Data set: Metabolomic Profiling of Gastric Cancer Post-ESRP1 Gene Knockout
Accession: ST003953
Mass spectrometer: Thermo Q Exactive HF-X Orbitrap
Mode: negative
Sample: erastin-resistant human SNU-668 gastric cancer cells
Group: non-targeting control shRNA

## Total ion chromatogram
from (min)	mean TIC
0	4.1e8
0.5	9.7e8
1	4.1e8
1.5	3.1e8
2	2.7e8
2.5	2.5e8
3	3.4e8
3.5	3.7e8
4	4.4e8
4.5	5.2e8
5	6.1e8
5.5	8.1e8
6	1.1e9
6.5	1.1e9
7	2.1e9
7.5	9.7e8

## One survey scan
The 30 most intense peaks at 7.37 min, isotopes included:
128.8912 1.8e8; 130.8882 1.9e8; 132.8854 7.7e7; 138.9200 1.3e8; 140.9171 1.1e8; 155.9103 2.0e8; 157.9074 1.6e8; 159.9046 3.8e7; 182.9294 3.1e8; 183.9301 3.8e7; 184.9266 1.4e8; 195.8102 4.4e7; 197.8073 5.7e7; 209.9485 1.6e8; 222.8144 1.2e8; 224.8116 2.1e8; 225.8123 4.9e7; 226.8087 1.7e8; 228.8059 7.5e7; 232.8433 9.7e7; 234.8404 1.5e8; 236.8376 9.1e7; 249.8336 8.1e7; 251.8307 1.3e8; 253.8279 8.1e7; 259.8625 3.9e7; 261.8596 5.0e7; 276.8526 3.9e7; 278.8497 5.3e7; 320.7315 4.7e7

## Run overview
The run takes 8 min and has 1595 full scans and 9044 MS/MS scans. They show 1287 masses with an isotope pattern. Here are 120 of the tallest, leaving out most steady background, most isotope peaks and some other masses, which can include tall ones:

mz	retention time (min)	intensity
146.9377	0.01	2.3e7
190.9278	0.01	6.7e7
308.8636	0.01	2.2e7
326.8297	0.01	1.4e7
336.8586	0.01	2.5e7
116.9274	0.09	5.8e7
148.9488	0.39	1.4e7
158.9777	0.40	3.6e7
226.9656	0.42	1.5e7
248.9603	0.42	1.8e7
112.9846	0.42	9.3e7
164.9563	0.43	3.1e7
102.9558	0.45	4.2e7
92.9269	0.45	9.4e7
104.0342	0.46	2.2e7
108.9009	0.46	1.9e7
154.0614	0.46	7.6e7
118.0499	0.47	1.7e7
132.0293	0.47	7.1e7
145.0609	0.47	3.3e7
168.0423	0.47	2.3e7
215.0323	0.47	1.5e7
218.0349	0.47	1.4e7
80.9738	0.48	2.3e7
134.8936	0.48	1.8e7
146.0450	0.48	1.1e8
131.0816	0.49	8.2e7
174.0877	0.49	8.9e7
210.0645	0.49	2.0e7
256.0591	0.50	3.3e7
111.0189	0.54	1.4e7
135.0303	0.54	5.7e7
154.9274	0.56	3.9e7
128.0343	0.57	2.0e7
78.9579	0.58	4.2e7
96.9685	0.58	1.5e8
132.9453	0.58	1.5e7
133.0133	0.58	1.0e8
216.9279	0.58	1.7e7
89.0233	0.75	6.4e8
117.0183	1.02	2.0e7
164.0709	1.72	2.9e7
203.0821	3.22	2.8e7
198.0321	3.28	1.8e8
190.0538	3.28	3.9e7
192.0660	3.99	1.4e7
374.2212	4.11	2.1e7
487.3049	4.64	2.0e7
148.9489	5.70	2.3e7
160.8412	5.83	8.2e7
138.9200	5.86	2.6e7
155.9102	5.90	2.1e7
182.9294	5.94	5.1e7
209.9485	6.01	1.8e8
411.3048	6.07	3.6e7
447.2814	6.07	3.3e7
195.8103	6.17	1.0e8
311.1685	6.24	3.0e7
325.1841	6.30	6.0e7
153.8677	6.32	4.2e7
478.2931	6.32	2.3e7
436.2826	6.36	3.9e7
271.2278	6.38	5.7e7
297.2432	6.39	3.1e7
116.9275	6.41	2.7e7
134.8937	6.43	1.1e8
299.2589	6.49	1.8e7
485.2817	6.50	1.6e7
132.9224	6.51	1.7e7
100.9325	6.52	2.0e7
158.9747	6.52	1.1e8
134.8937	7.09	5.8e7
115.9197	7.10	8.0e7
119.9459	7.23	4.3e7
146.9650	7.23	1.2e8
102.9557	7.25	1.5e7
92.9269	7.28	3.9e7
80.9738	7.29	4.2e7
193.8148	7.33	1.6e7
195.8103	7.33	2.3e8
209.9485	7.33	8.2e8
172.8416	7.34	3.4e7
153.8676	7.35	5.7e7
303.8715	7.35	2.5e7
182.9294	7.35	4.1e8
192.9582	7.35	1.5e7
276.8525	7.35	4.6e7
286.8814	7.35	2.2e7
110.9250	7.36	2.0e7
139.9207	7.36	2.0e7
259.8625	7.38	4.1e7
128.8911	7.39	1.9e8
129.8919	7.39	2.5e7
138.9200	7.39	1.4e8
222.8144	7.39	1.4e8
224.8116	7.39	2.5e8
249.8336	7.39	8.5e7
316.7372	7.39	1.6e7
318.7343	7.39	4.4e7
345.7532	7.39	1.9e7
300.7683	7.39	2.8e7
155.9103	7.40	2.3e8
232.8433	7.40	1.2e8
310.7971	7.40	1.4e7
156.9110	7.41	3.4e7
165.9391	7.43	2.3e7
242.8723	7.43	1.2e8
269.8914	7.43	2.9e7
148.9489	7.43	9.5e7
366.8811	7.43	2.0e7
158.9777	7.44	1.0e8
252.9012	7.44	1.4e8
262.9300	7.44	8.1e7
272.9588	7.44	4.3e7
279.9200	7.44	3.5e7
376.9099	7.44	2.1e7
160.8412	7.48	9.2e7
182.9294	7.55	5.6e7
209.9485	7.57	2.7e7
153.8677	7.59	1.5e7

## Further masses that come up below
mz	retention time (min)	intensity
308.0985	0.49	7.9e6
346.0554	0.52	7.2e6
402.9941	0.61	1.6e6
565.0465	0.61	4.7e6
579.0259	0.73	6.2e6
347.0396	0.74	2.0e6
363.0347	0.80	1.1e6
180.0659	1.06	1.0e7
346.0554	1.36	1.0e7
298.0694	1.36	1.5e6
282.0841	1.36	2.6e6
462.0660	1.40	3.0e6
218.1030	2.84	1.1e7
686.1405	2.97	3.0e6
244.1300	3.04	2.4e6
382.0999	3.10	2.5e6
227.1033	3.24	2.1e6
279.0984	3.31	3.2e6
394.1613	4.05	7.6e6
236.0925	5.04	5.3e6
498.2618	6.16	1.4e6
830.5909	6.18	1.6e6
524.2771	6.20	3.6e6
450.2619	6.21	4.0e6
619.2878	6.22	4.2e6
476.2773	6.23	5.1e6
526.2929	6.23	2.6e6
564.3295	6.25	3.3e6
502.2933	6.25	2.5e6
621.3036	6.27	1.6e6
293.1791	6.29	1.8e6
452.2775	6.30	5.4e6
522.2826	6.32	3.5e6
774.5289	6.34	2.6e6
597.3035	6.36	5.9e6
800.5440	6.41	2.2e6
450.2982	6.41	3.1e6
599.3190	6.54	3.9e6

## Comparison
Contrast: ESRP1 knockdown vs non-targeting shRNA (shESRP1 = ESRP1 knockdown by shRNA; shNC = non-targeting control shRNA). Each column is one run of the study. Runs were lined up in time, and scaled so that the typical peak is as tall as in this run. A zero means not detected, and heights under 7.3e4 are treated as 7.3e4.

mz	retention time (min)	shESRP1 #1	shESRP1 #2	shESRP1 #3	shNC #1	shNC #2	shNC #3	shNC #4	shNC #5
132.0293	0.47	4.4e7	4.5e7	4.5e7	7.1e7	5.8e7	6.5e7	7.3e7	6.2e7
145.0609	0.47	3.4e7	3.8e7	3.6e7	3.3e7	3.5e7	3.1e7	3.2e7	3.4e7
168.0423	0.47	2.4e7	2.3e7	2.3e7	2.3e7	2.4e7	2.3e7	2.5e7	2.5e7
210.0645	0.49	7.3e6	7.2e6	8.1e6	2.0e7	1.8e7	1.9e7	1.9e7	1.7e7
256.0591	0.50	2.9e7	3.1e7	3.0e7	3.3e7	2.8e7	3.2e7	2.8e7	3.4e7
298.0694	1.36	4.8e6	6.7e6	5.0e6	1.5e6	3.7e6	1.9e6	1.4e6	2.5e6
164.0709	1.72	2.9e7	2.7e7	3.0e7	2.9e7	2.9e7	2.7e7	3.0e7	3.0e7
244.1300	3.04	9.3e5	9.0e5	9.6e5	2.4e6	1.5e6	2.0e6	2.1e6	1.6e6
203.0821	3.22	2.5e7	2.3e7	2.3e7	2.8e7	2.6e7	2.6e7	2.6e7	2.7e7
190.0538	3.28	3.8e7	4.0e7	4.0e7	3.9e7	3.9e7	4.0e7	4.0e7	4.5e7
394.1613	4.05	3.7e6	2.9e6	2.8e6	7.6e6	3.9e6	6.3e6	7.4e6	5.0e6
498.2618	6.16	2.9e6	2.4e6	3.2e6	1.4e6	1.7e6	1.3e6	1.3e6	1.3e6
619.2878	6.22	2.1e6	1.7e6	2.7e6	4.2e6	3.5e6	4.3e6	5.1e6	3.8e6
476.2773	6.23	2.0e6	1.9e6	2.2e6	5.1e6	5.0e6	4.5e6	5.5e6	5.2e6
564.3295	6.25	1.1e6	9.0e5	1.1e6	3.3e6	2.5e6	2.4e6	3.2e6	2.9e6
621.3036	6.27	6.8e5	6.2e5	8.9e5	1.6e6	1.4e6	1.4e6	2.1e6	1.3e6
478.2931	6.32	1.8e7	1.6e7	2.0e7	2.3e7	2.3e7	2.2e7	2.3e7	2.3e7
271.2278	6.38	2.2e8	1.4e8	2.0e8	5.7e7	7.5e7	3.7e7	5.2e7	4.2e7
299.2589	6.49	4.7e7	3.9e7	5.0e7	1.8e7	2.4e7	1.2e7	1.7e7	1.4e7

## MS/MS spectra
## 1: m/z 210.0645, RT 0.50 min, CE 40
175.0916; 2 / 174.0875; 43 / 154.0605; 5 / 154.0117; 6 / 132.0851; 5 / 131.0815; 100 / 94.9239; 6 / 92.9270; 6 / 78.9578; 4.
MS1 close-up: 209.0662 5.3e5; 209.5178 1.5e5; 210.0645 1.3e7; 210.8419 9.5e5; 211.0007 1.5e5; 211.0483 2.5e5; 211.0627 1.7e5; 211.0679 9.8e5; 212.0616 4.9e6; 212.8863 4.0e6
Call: [M+Cl]- of C6H13N3O3: Citrulline, NC(=O)NCCCC(N)C(=O)O. Class: Carboxylic acids and derivatives.
Peaks: 131.0815 C5H11N2O2- (CH2ClNO lost) | 174.0875 C6H12N3O3- (HCl lost)
Ranked candidates for C6H13N3O3 [M+Cl]-: Citrulline, NC(=O)NCCCC(N)C(=O)O (98%) | not listed (2%)

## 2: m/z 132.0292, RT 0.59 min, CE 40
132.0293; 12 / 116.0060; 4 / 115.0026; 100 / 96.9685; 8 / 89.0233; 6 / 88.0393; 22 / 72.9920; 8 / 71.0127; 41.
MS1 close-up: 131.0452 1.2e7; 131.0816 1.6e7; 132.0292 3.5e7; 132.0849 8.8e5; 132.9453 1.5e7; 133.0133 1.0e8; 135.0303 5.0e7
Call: Tentatively Aspartic acid, NC(CC(=O)O)C(=O)O or a related isomer (C4H7NO4, [M-H]-).
Peaks: 71.0127 C3H3O2- (CH3NO2 lost) | 72.9920 C2HO3- (C2H5NO lost) | 88.0393 C3H6NO2- (CO2 lost) | 89.0233 C3H5O3- (HNCO lost) | 115.0026 C4H3O4- (NH3 lost) | 132.0293 precursor
Ranked candidates for C4H7NO4 [M-H]-: Aspartic acid, NC(CC(=O)O)C(=O)O (48%) | 4-amino-2-hydroxy-4-oxobutanoic acid, NC(=O)CC(O)C(=O)O (9%) | not listed (43%)

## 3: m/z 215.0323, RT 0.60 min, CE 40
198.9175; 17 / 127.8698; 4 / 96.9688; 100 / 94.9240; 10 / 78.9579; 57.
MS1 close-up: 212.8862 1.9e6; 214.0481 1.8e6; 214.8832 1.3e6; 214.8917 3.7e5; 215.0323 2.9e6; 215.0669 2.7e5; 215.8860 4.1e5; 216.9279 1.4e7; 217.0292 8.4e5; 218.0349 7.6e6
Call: Tentatively 2-C-Methylerythritol 4-phosphate, CC(O)(CO)C(O)COP(=O)(O)O (C5H13O7P, [M-H]-). Class: Organic phosphoric acids and derivatives.
Peaks: 78.9579 O3P- | 96.9688 H2O4P-
Ranked candidates for C5H13O7P [M-H]-: 2-C-Methylerythritol 4-phosphate, CC(O)(CO)C(O)COP(=O)(O)O (56%) | [(3S,4R)-3,4,5-trihydroxypentyl] dihydrogen phosphate, O=P(O)(O)OCCC(O)C(O)CO (in silico) (3%) | not listed (41%)

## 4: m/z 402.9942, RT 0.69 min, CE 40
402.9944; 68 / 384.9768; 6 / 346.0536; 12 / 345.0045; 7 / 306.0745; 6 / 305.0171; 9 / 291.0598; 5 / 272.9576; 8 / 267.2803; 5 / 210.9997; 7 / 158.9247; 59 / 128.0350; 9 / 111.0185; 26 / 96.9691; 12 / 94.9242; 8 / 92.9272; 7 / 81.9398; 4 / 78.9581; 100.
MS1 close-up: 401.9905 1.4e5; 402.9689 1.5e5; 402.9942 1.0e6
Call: Level 2: Uridine 5'-diphosphate | C9H14N2O12P2 | [M-H]- | O=c1ccn(C2OC(COP(=O)(O)OP(=O)(O)O)C(O)C2O)c(=O)[nH]1 Isomers are not excluded. Compound class: Pyrimidine nucleotides.
Peaks: 78.9581 O3P- metaphosphate | 96.9691 H2O4P- dihydrogen phosphate | 111.0185 C4H3N2O2- | 305.0171 C9H10N2O8P- (H3PO4 lost) | 402.9944 precursor

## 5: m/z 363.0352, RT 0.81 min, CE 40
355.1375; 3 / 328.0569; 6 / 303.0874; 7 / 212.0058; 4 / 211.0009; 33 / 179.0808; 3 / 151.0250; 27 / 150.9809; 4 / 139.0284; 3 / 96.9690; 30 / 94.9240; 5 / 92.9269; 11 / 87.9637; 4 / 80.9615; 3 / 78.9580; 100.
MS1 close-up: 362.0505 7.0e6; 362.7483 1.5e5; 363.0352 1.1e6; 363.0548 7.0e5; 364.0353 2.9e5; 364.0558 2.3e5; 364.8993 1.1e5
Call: Formula C10H13N4O9P, ion [M-H]-. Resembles Xanthosine 5'-monophosphate (O=P(O)(O)OCC1OC(n2cnc3c(O)nc(O)nc32)C(O)C1O) but not peak for peak; possibly an isomer.
Peaks: 78.9580 O3P- | 96.9690 H2O4P- | 151.0250 C5H3N4O2- | 211.0009 C6H4N4O3P-

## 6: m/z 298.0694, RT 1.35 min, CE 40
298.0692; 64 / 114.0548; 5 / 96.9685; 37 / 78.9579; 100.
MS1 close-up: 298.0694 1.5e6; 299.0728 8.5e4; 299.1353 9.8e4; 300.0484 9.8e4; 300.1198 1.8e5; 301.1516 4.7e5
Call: Tentatively O=C(O)C1CCCN1CC(O)C(O)COP(=O)(O)O (C9H18NO8P, [M-H]-). Class: Carboxylic acids and derivatives.
Peaks: 78.9579 O3P- | 96.9685 H2O4P- | 114.0548 C5H8NO2- | 298.0692 precursor
Ranked candidates for C9H18NO8P [M-H]-: O=C(O)C1CCCN1CC(O)C(O)COP(=O)(O)O (60%) | Phosphopantothenic acid, CC(C)(COP(=O)(O)O)C(O)C(=O)NCCC(=O)O (3%) | not listed (37%)

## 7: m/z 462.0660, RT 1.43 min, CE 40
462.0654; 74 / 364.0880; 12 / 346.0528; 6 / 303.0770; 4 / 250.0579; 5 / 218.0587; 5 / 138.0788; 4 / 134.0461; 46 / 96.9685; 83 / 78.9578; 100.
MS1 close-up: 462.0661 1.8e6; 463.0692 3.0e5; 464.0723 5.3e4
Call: [M-H]- of C14H18N5O11P: N(6)-(1,2-dicarboxyethyl)-AMP, O=C(O)CC(Nc1ncnc2c1ncn2C1OC(COP(=O)(O)O)C(O)C1O)C(=O)O. Class: Purine nucleotides.
Peaks: 78.9578 O3P- metaphosphate | 96.9685 H2O4P- dihydrogen phosphate | 134.0461 C5H4N5- deprotonated adenine | 250.0579 C7H13N3O5P- | 364.0880 C14H14N5O7- (H3PO4 lost) | 462.0654 precursor
Ranked candidates for C14H18N5O11P [M-H]-: N(6)-(1,2-dicarboxyethyl)-AMP, O=C(O)CC(Nc1ncnc2c1ncn2C1OC(COP(=O)(O)O)C(O)C1O)C(=O)O (92%) | not listed (8%)

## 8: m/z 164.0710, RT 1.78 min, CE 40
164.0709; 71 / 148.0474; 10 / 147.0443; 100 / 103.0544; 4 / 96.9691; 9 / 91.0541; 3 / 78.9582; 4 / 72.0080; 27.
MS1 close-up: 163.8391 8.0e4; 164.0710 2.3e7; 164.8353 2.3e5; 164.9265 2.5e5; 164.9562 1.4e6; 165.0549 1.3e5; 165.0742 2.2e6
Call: [M-H]- of Phenylalanine (C9H11NO2); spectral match. NC(Cc1ccccc1)C(=O)O. Belongs to Carboxylic acids and derivatives.
Peaks: 72.0080 C2H2NO2- (C7H8 lost) | 91.0541 C7H7- (C2H3NO2 lost) | 147.0443 C9H7O2- (NH3 lost) | 164.0709 precursor

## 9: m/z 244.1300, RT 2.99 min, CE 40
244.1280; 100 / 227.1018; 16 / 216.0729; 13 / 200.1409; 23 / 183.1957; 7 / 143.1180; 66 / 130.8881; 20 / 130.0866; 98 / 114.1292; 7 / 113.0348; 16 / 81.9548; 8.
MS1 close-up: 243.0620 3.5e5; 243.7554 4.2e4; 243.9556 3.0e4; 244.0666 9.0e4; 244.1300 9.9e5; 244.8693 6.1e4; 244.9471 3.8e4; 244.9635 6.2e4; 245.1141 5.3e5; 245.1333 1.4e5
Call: Ion C10H18N3O4-, likely [M-H]- of C10H19N3O4; structure open. Class: Carboxylic acids and derivatives.
Peaks: 113.0348 C4H5N2O2- | 130.0866 C6H12NO2- | 143.1180 C7H15N2O- | 227.1018 C10H15N2O4- (NH3 lost) | 244.1280 precursor
Ranked candidates for C10H19N3O4 [M-H]-: Gly-Gly-Leu, CC(C)CC(NC(=O)CNC(=O)CN)C(=O)O (10%) | Gly-Gly-Ile, CCC(C)C(NC(=O)CNC(=O)CN)C(=O)O (4%) | not listed (86%)

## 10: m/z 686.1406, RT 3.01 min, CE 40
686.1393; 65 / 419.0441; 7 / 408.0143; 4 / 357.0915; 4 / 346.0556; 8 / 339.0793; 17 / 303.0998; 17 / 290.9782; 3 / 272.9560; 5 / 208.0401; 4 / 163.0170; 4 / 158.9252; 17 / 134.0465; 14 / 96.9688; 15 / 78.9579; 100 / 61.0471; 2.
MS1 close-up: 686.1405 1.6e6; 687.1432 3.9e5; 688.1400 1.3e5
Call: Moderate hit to 3'-Dephosphocoenzyme A, CC(C)(COP(=O)(O)OP(=O)(O)OCC1OC(n2cnc3c(N)ncnc32)C(O)C1O)C(O)C(=O)NCCC(=O)NCCS; C21H35N7O13P2S as [M-H]-. The formula is firmer than the structure. (Purine nucleotides).
Peaks: 78.9579 O3P- | 96.9688 H2O4P- | 686.1393 precursor

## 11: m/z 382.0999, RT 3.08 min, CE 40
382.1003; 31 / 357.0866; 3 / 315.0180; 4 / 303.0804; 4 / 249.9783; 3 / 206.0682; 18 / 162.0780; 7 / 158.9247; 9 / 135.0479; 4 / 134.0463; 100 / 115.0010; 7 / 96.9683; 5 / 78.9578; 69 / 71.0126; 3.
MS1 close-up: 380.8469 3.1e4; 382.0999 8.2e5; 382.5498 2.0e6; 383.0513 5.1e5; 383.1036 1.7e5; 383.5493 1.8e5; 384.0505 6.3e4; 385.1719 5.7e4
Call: Tentatively S-N6-succinyladenosine, O=C(O)CC(Nc1ncnc2c1ncn2C1OC(CO)C(O)C1O)C(=O)O (C14H17N5O8, [M-H]-). The spectrum may be mixed.
Peaks: 134.0463 C5H4N5- | 162.0780 C7H8N5- | 206.0682 C10H10N2O3-• | 382.1003 precursor
Ranked candidates for C14H17N5O8 [M-H]-: S-N6-succinyladenosine, O=C(O)CC(Nc1ncnc2c1ncn2C1OC(CO)C(O)C1O)C(=O)O (68%) | not listed (32%)

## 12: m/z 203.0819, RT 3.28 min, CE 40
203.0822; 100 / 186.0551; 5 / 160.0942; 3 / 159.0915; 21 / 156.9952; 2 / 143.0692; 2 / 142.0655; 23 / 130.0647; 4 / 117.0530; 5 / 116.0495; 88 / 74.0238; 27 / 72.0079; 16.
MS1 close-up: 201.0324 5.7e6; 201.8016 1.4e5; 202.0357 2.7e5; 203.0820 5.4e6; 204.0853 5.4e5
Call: Level 2: Tryptophan | C11H12N2O2 | [M-H]- | NC(Cc1c[nH]c2ccccc12)C(=O)O. (Organoheterocyclic compounds > Indoles and derivatives).
Peaks: 72.0079 C2H2NO2- | 74.0238 C2H4NO2- glycinate | 116.0495 C8H6N- (C3H5NO2 lost) | 130.0647 C9H8N- (C2H3NO2 lost) | 142.0655 C10H8N- (CH3NO2 lost) | 159.0915 C10H11N2- (CO2 lost) | 186.0551 C11H8NO2- (NH3 lost) | 203.0822 precursor

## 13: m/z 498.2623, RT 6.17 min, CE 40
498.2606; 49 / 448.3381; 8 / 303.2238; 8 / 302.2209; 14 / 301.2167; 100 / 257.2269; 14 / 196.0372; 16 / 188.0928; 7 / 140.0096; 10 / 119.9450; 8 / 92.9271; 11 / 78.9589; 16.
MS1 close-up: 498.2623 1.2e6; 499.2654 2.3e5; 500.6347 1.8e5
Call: LPE 20:5, C25H42NO7P, [M-H]-; lysophosphatidylethanolamine by its class-specific fragments. The chain is known only by its carbons and double bonds.
Peaks: 78.9589 O3P- | 196.0372 C5H11NO5P- | 498.2606 precursor

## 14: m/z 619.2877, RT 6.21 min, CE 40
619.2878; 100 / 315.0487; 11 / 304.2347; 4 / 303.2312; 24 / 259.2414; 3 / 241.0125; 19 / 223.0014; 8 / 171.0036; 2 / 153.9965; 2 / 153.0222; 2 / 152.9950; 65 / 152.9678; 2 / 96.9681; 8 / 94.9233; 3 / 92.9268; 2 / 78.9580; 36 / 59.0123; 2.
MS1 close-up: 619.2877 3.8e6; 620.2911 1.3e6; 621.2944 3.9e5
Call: Tentatively the lipid LPI 20:4 (C29H49O12P, [M-H]-).
Peaks: 78.9580 O3P- | 96.9681 H2O4P- | 152.9950 C3H6O5P- | 259.2414 C19H31- | 303.2312 C20H31O2- | 315.0487 C16H11O7- | 619.2878 precursor

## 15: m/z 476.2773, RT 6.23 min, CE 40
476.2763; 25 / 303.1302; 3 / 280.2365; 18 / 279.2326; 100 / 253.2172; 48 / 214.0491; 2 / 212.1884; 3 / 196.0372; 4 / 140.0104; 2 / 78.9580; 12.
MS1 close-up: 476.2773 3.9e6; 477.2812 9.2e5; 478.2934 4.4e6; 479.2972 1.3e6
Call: Fragments are those of a lysophosphatidylethanolamine. Mass fits LPE 18:2, C23H44NO7P, as [M-H]-.
Peaks: 78.9580 O3P- | 476.2763 precursor

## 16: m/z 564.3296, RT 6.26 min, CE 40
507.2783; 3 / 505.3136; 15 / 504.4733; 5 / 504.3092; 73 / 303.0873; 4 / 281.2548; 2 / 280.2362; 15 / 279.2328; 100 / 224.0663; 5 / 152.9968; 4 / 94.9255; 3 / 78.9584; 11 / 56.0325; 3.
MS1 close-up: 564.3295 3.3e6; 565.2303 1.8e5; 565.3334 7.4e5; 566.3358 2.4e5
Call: Level 3: LPC 18:2 | C26H50NO7P | [M+HCOO]-. The chain is known only by its carbons and double bonds.
Peaks: 78.9584 O3P-

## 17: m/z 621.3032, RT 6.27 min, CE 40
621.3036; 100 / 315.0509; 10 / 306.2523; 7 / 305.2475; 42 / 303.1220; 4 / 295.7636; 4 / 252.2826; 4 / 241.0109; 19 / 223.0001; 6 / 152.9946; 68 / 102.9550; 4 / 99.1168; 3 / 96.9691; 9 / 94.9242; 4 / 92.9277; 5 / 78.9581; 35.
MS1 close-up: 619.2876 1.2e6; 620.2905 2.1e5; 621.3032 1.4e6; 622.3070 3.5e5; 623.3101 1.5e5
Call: Lipid: LPI 20:3 (C29H51O12P, [M-H]-).
Peaks: 78.9581 O3P- | 96.9691 H2O4P- | 99.1168 C7H15- | 152.9946 C3H6O5P- | 223.0001 C6H8O7P- | 241.0109 C6H10O8P- | 303.1220 C17H19O5- | 305.2475 C20H33O2- | 621.3036 precursor

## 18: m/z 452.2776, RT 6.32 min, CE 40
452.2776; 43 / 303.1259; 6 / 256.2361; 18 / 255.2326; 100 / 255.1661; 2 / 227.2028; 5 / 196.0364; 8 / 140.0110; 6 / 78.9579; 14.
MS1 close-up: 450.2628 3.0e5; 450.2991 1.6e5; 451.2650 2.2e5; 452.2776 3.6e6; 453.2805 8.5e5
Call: lysophosphatidylethanolamine; LPE 16:0; C21H44NO7P; [M-H]-.
Peaks: 78.9579 O3P- | 140.0110 C2H7NO4P- | 196.0364 C5H11NO5P- | 452.2776 precursor

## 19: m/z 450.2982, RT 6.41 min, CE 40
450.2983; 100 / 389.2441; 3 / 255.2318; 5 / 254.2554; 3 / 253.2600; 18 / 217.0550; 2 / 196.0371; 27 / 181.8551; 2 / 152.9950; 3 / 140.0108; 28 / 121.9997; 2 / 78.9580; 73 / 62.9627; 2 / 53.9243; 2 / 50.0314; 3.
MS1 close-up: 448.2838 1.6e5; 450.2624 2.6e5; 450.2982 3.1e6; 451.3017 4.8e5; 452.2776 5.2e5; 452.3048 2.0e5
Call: Tentatively the lipid LPE O-17:1 (C22H46NO6P, [M-H]-).
Peaks: 78.9580 O3P- | 140.0108 C2H7NO4P- | 152.9950 C3H6O5P- | 196.0371 C5H11NO5P- | 255.2318 C16H31O2- | 450.2983 precursor

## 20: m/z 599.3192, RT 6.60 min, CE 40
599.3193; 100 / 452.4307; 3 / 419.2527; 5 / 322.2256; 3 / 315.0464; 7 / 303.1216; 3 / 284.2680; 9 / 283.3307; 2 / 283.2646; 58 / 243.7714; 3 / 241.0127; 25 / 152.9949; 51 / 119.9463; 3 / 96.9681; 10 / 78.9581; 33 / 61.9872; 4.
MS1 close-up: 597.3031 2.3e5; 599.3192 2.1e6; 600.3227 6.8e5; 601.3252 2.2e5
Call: C27H53O12P, seen as [M-H]-: LPI 18:0. Compound class: lysophosphatidylinositol.
Peaks: 78.9581 O3P- | 96.9681 H2O4P- | 152.9949 C3H6O5P- | 315.0464 C9H16O10P- | 419.2527 C21H40O6P- | 599.3193 precursor

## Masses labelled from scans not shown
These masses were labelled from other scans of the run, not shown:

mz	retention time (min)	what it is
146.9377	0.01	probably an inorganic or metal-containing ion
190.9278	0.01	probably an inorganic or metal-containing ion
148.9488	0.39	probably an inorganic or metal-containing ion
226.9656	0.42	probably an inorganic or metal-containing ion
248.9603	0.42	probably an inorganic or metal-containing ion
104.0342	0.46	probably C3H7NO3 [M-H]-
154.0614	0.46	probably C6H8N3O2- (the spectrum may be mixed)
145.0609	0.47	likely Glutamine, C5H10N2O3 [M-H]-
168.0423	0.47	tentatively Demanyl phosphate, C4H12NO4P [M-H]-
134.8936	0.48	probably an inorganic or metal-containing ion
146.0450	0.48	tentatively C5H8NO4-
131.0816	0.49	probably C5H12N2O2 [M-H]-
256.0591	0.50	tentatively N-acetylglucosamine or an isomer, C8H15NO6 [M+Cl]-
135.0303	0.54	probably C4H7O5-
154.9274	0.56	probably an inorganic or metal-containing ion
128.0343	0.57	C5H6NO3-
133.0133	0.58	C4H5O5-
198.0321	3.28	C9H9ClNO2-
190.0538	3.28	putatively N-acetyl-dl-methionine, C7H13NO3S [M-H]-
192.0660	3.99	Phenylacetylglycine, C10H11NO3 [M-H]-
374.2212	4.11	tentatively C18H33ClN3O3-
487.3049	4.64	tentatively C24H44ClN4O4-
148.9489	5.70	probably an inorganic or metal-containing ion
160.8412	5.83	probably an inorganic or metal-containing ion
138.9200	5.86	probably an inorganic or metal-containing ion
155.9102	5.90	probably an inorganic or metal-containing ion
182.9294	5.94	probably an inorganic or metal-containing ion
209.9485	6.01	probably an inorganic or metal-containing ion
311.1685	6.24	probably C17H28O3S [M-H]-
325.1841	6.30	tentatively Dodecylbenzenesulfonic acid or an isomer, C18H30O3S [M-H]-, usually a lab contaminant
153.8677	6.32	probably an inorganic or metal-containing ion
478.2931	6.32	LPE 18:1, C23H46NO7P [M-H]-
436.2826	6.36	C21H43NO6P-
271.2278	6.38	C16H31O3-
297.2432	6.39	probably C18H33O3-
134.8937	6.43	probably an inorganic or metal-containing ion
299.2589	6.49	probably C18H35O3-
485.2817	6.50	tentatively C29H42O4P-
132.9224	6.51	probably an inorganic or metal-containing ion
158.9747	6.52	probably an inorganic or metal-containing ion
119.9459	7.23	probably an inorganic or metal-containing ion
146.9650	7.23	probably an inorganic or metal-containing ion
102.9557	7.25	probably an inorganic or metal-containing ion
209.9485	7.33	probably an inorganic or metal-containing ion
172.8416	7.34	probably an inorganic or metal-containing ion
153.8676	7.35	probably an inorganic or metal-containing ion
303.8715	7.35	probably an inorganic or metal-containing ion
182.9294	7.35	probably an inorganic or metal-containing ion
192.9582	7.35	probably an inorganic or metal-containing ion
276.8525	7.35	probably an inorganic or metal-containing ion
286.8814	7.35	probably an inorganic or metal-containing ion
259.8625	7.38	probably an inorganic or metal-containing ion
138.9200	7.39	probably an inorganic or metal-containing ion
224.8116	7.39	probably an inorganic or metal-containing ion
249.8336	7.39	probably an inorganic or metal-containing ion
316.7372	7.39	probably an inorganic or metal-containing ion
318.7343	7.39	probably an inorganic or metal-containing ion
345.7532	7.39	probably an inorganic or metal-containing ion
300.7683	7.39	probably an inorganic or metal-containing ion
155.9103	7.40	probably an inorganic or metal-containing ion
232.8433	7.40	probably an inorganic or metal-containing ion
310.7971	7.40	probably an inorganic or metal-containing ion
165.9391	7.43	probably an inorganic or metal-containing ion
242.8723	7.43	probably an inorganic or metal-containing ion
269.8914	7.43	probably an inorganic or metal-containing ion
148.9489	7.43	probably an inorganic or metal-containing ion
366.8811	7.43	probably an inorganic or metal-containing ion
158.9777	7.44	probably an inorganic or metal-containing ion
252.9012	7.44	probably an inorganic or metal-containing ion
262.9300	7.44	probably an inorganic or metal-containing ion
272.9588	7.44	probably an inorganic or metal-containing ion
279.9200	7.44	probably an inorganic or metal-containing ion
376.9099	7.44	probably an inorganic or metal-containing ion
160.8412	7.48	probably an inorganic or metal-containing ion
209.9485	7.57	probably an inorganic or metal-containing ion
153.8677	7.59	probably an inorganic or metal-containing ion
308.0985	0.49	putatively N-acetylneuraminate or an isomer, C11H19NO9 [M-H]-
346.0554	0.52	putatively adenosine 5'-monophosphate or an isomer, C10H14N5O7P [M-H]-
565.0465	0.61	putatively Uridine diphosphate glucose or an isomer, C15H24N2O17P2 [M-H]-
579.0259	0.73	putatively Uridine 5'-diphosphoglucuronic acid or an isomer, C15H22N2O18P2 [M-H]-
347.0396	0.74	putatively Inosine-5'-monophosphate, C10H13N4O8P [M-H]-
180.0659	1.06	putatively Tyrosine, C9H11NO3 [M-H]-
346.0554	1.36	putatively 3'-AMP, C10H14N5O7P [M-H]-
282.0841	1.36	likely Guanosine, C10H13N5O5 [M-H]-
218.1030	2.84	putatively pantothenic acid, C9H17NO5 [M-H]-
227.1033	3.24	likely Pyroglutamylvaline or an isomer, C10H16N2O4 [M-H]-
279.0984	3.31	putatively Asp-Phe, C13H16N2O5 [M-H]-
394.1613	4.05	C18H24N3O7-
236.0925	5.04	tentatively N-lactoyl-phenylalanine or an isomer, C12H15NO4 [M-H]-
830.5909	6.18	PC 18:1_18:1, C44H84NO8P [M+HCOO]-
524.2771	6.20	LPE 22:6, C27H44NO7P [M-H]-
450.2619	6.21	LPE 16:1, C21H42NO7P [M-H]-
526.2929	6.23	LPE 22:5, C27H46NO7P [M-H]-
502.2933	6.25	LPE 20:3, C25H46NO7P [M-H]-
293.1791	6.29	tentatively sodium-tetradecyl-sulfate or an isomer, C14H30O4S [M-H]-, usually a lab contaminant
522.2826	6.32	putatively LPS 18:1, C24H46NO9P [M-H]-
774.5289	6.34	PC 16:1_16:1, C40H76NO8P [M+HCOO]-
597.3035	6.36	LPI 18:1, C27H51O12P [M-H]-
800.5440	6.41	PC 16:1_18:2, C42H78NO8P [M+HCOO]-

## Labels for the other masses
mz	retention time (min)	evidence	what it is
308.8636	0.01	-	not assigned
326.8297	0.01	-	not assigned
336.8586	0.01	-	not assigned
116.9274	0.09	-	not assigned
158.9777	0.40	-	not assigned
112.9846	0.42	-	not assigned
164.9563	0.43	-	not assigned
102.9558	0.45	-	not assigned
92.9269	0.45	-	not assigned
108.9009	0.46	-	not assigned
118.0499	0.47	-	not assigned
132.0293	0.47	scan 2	tentatively Aspartic acid or an isomer, C4H7NO4 [M-H]-
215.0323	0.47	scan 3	tentatively 2-C-Methylerythritol 4-phosphate, C5H13O7P [M-H]-
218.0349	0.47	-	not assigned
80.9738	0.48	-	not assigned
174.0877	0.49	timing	probably [M-H]- of the molecule that gives 210.0645 (Citrulline)
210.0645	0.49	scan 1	Citrulline, C6H13N3O3 [M+Cl]-
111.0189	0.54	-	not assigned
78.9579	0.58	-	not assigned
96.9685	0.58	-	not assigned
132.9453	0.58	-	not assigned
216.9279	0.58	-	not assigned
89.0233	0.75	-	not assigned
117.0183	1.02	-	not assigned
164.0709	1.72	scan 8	putatively Phenylalanine, C9H11NO2 [M-H]-
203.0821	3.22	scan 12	putatively Tryptophan, C11H12N2O2 [M-H]-
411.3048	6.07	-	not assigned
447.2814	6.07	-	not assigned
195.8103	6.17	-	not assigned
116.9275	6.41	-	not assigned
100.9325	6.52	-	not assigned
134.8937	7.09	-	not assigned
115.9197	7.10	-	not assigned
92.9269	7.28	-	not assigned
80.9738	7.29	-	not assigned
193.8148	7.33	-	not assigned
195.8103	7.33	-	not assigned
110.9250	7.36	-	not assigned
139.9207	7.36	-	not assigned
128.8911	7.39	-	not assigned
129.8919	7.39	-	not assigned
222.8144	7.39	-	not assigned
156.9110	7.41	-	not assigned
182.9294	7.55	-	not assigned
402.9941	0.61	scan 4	putatively Uridine 5'-diphosphate, C9H14N2O12P2 [M-H]-
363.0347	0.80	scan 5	tentatively Xanthosine 5'-monophosphate or an isomer, C10H13N4O9P [M-H]-
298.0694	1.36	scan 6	tentatively O=C(O)C1CCCN1CC(O)C(O)COP(=O)(O)O, C9H18NO8P [M-H]-
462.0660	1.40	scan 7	N(6)-(1,2-dicarboxyethyl)-AMP, C14H18N5O11P [M-H]-
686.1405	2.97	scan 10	tentatively 3'-Dephosphocoenzyme A or an isomer, C21H35N7O13P2S [M-H]-
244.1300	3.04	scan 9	probably C10H19N3O4 [M-H]-
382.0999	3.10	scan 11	tentatively S-N6-succinyladenosine, C14H17N5O8 [M-H]- (the spectrum may be mixed)
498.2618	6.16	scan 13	LPE 20:5, C25H42NO7P [M-H]-
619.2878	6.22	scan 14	tentatively LPI 20:4, C29H49O12P [M-H]-
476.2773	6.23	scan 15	LPE 18:2, C23H44NO7P [M-H]-
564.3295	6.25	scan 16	LPC 18:2, C26H50NO7P [M+HCOO]-
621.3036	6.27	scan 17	LPI 20:3, C29H51O12P [M-H]-
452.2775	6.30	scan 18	LPE 16:0, C21H44NO7P [M-H]-
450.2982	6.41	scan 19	tentatively LPE O-17:1, C22H46NO6P [M-H]-
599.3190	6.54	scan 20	putatively LPI 18:0, C27H53O12P [M-H]-

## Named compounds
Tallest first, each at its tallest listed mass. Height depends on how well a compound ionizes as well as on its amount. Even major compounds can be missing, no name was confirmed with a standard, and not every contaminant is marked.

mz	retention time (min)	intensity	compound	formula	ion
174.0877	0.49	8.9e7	Citrulline	C6H13N3O3	probably [M-H]-
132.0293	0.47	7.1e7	tentatively Aspartic acid or an isomer	C4H7NO4	[M-H]-
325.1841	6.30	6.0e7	tentatively Dodecylbenzenesulfonic acid or an isomer, usually a lab contaminant	C18H30O3S	[M-H]-
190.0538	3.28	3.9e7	putatively N-acetyl-dl-methionine	C7H13NO3S	[M-H]-
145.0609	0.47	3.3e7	likely Glutamine	C5H10N2O3	[M-H]-
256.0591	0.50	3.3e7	tentatively N-acetylglucosamine or an isomer	C8H15NO6	[M+Cl]-
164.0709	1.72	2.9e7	putatively Phenylalanine	C9H11NO2	[M-H]-
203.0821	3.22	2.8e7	putatively Tryptophan	C11H12N2O2	[M-H]-
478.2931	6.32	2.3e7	LPE 18:1	C23H46NO7P	[M-H]-
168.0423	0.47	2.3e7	tentatively Demanyl phosphate	C4H12NO4P	[M-H]-
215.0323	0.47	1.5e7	tentatively 2-C-Methylerythritol 4-phosphate	C5H13O7P	[M-H]-
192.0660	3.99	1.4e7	Phenylacetylglycine	C10H11NO3	[M-H]-
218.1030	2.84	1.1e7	putatively pantothenic acid	C9H17NO5	[M-H]-
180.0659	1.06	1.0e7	putatively Tyrosine	C9H11NO3	[M-H]-
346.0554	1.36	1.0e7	putatively 3'-AMP	C10H14N5O7P	[M-H]-
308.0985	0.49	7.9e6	putatively N-acetylneuraminate or an isomer	C11H19NO9	[M-H]-
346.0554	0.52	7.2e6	putatively adenosine 5'-monophosphate or an isomer	C10H14N5O7P	[M-H]-
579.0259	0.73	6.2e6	putatively Uridine 5'-diphosphoglucuronic acid or an isomer	C15H22N2O18P2	[M-H]-
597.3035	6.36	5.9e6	LPI 18:1	C27H51O12P	[M-H]-
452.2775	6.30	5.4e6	LPE 16:0	C21H44NO7P	[M-H]-
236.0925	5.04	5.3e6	tentatively N-lactoyl-phenylalanine or an isomer	C12H15NO4	[M-H]-
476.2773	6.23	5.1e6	LPE 18:2	C23H44NO7P	[M-H]-
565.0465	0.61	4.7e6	putatively Uridine diphosphate glucose or an isomer	C15H24N2O17P2	[M-H]-
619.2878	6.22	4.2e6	tentatively LPI 20:4	C29H49O12P	[M-H]-
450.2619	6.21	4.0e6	LPE 16:1	C21H42NO7P	[M-H]-
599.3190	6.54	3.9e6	putatively LPI 18:0	C27H53O12P	[M-H]-
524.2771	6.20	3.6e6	LPE 22:6	C27H44NO7P	[M-H]-
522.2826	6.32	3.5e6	putatively LPS 18:1	C24H46NO9P	[M-H]-
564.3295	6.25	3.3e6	LPC 18:2	C26H50NO7P	[M+HCOO]-
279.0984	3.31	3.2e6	putatively Asp-Phe	C13H16N2O5	[M-H]-
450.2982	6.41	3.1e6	tentatively LPE O-17:1	C22H46NO6P	[M-H]-
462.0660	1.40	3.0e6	N(6)-(1,2-dicarboxyethyl)-AMP	C14H18N5O11P	[M-H]-
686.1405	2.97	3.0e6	tentatively 3'-Dephosphocoenzyme A or an isomer	C21H35N7O13P2S	[M-H]-
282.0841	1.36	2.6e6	likely Guanosine	C10H13N5O5	[M-H]-
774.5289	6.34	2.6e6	PC 16:1_16:1	C40H76NO8P	[M+HCOO]-
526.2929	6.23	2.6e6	LPE 22:5	C27H46NO7P	[M-H]-
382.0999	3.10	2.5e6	tentatively S-N6-succinyladenosine (the spectrum may be mixed)	C14H17N5O8	[M-H]-
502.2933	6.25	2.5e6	LPE 20:3	C25H46NO7P	[M-H]-
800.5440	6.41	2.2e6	PC 16:1_18:2	C42H78NO8P	[M+HCOO]-
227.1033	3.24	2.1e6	likely Pyroglutamylvaline or an isomer	C10H16N2O4	[M-H]-
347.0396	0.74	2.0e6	putatively Inosine-5'-monophosphate	C10H13N4O8P	[M-H]-
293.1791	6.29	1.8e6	tentatively sodium-tetradecyl-sulfate or an isomer, usually a lab contaminant	C14H30O4S	[M-H]-
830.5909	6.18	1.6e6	PC 18:1_18:1	C44H84NO8P	[M+HCOO]-
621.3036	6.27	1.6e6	LPI 20:3	C29H51O12P	[M-H]-
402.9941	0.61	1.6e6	putatively Uridine 5'-diphosphate	C9H14N2O12P2	[M-H]-
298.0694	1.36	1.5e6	tentatively O=C(O)C1CCCN1CC(O)C(O)COP(=O)(O)O	C9H18NO8P	[M-H]-
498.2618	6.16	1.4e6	LPE 20:5	C25H42NO7P	[M-H]-
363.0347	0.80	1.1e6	tentatively Xanthosine 5'-monophosphate or an isomer	C10H13N4O9P	[M-H]-

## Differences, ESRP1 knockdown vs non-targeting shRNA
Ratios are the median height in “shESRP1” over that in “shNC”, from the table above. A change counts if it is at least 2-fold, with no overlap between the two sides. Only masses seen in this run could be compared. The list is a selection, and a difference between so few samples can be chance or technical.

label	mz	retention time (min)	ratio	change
C16H31O3-	271.2278	6.38	3.8	up in shESRP1
probably C18H35O3-	299.2589	6.49	2.8	up in shESRP1
tentatively O=C(O)C1CCCN1CC(O)C(O)COP(=O)(O)O, C9H18NO8P [M-H]-	298.0694	1.36	2.6	up in shESRP1
LPE 20:5, C25H42NO7P [M-H]-	498.2618	6.16	2.2	up in shESRP1
likely Glutamine, C5H10N2O3 [M-H]-	145.0609	0.47	1.1	no clear difference
putatively N-acetyl-dl-methionine, C7H13NO3S [M-H]-	190.0538	3.28	1	no clear difference
putatively Phenylalanine, C9H11NO2 [M-H]-	164.0709	1.72	1	no clear difference
tentatively Demanyl phosphate, C4H12NO4P [M-H]-	168.0423	0.47	0.96	no clear difference
tentatively N-acetylglucosamine or an isomer, C8H15NO6 [M+Cl]-	256.0591	0.50	0.94	no clear difference
putatively Tryptophan, C11H12N2O2 [M-H]-	203.0821	3.22	0.88	no clear difference
LPE 18:1, C23H46NO7P [M-H]-	478.2931	6.32	0.78	no clear difference
tentatively Aspartic acid or an isomer, C4H7NO4 [M-H]-	132.0293	0.47	0.69	no clear difference
tentatively LPI 20:4, C29H49O12P [M-H]-	619.2878	6.22	0.5	down in shESRP1
LPI 20:3, C29H51O12P [M-H]-	621.3036	6.27	0.49	down in shESRP1
probably C10H19N3O4 [M-H]-	244.1300	3.04	0.47	down in shESRP1
C18H24N3O7-	394.1613	4.05	0.46	down in shESRP1
LPE 18:2, C23H44NO7P [M-H]-	476.2773	6.23	0.39	down in shESRP1
Citrulline, C6H13N3O3 [M+Cl]-	210.0645	0.49	0.38	down in shESRP1
LPC 18:2, C26H50NO7P [M+HCOO]-	564.3295	6.25	0.38	down in shESRP1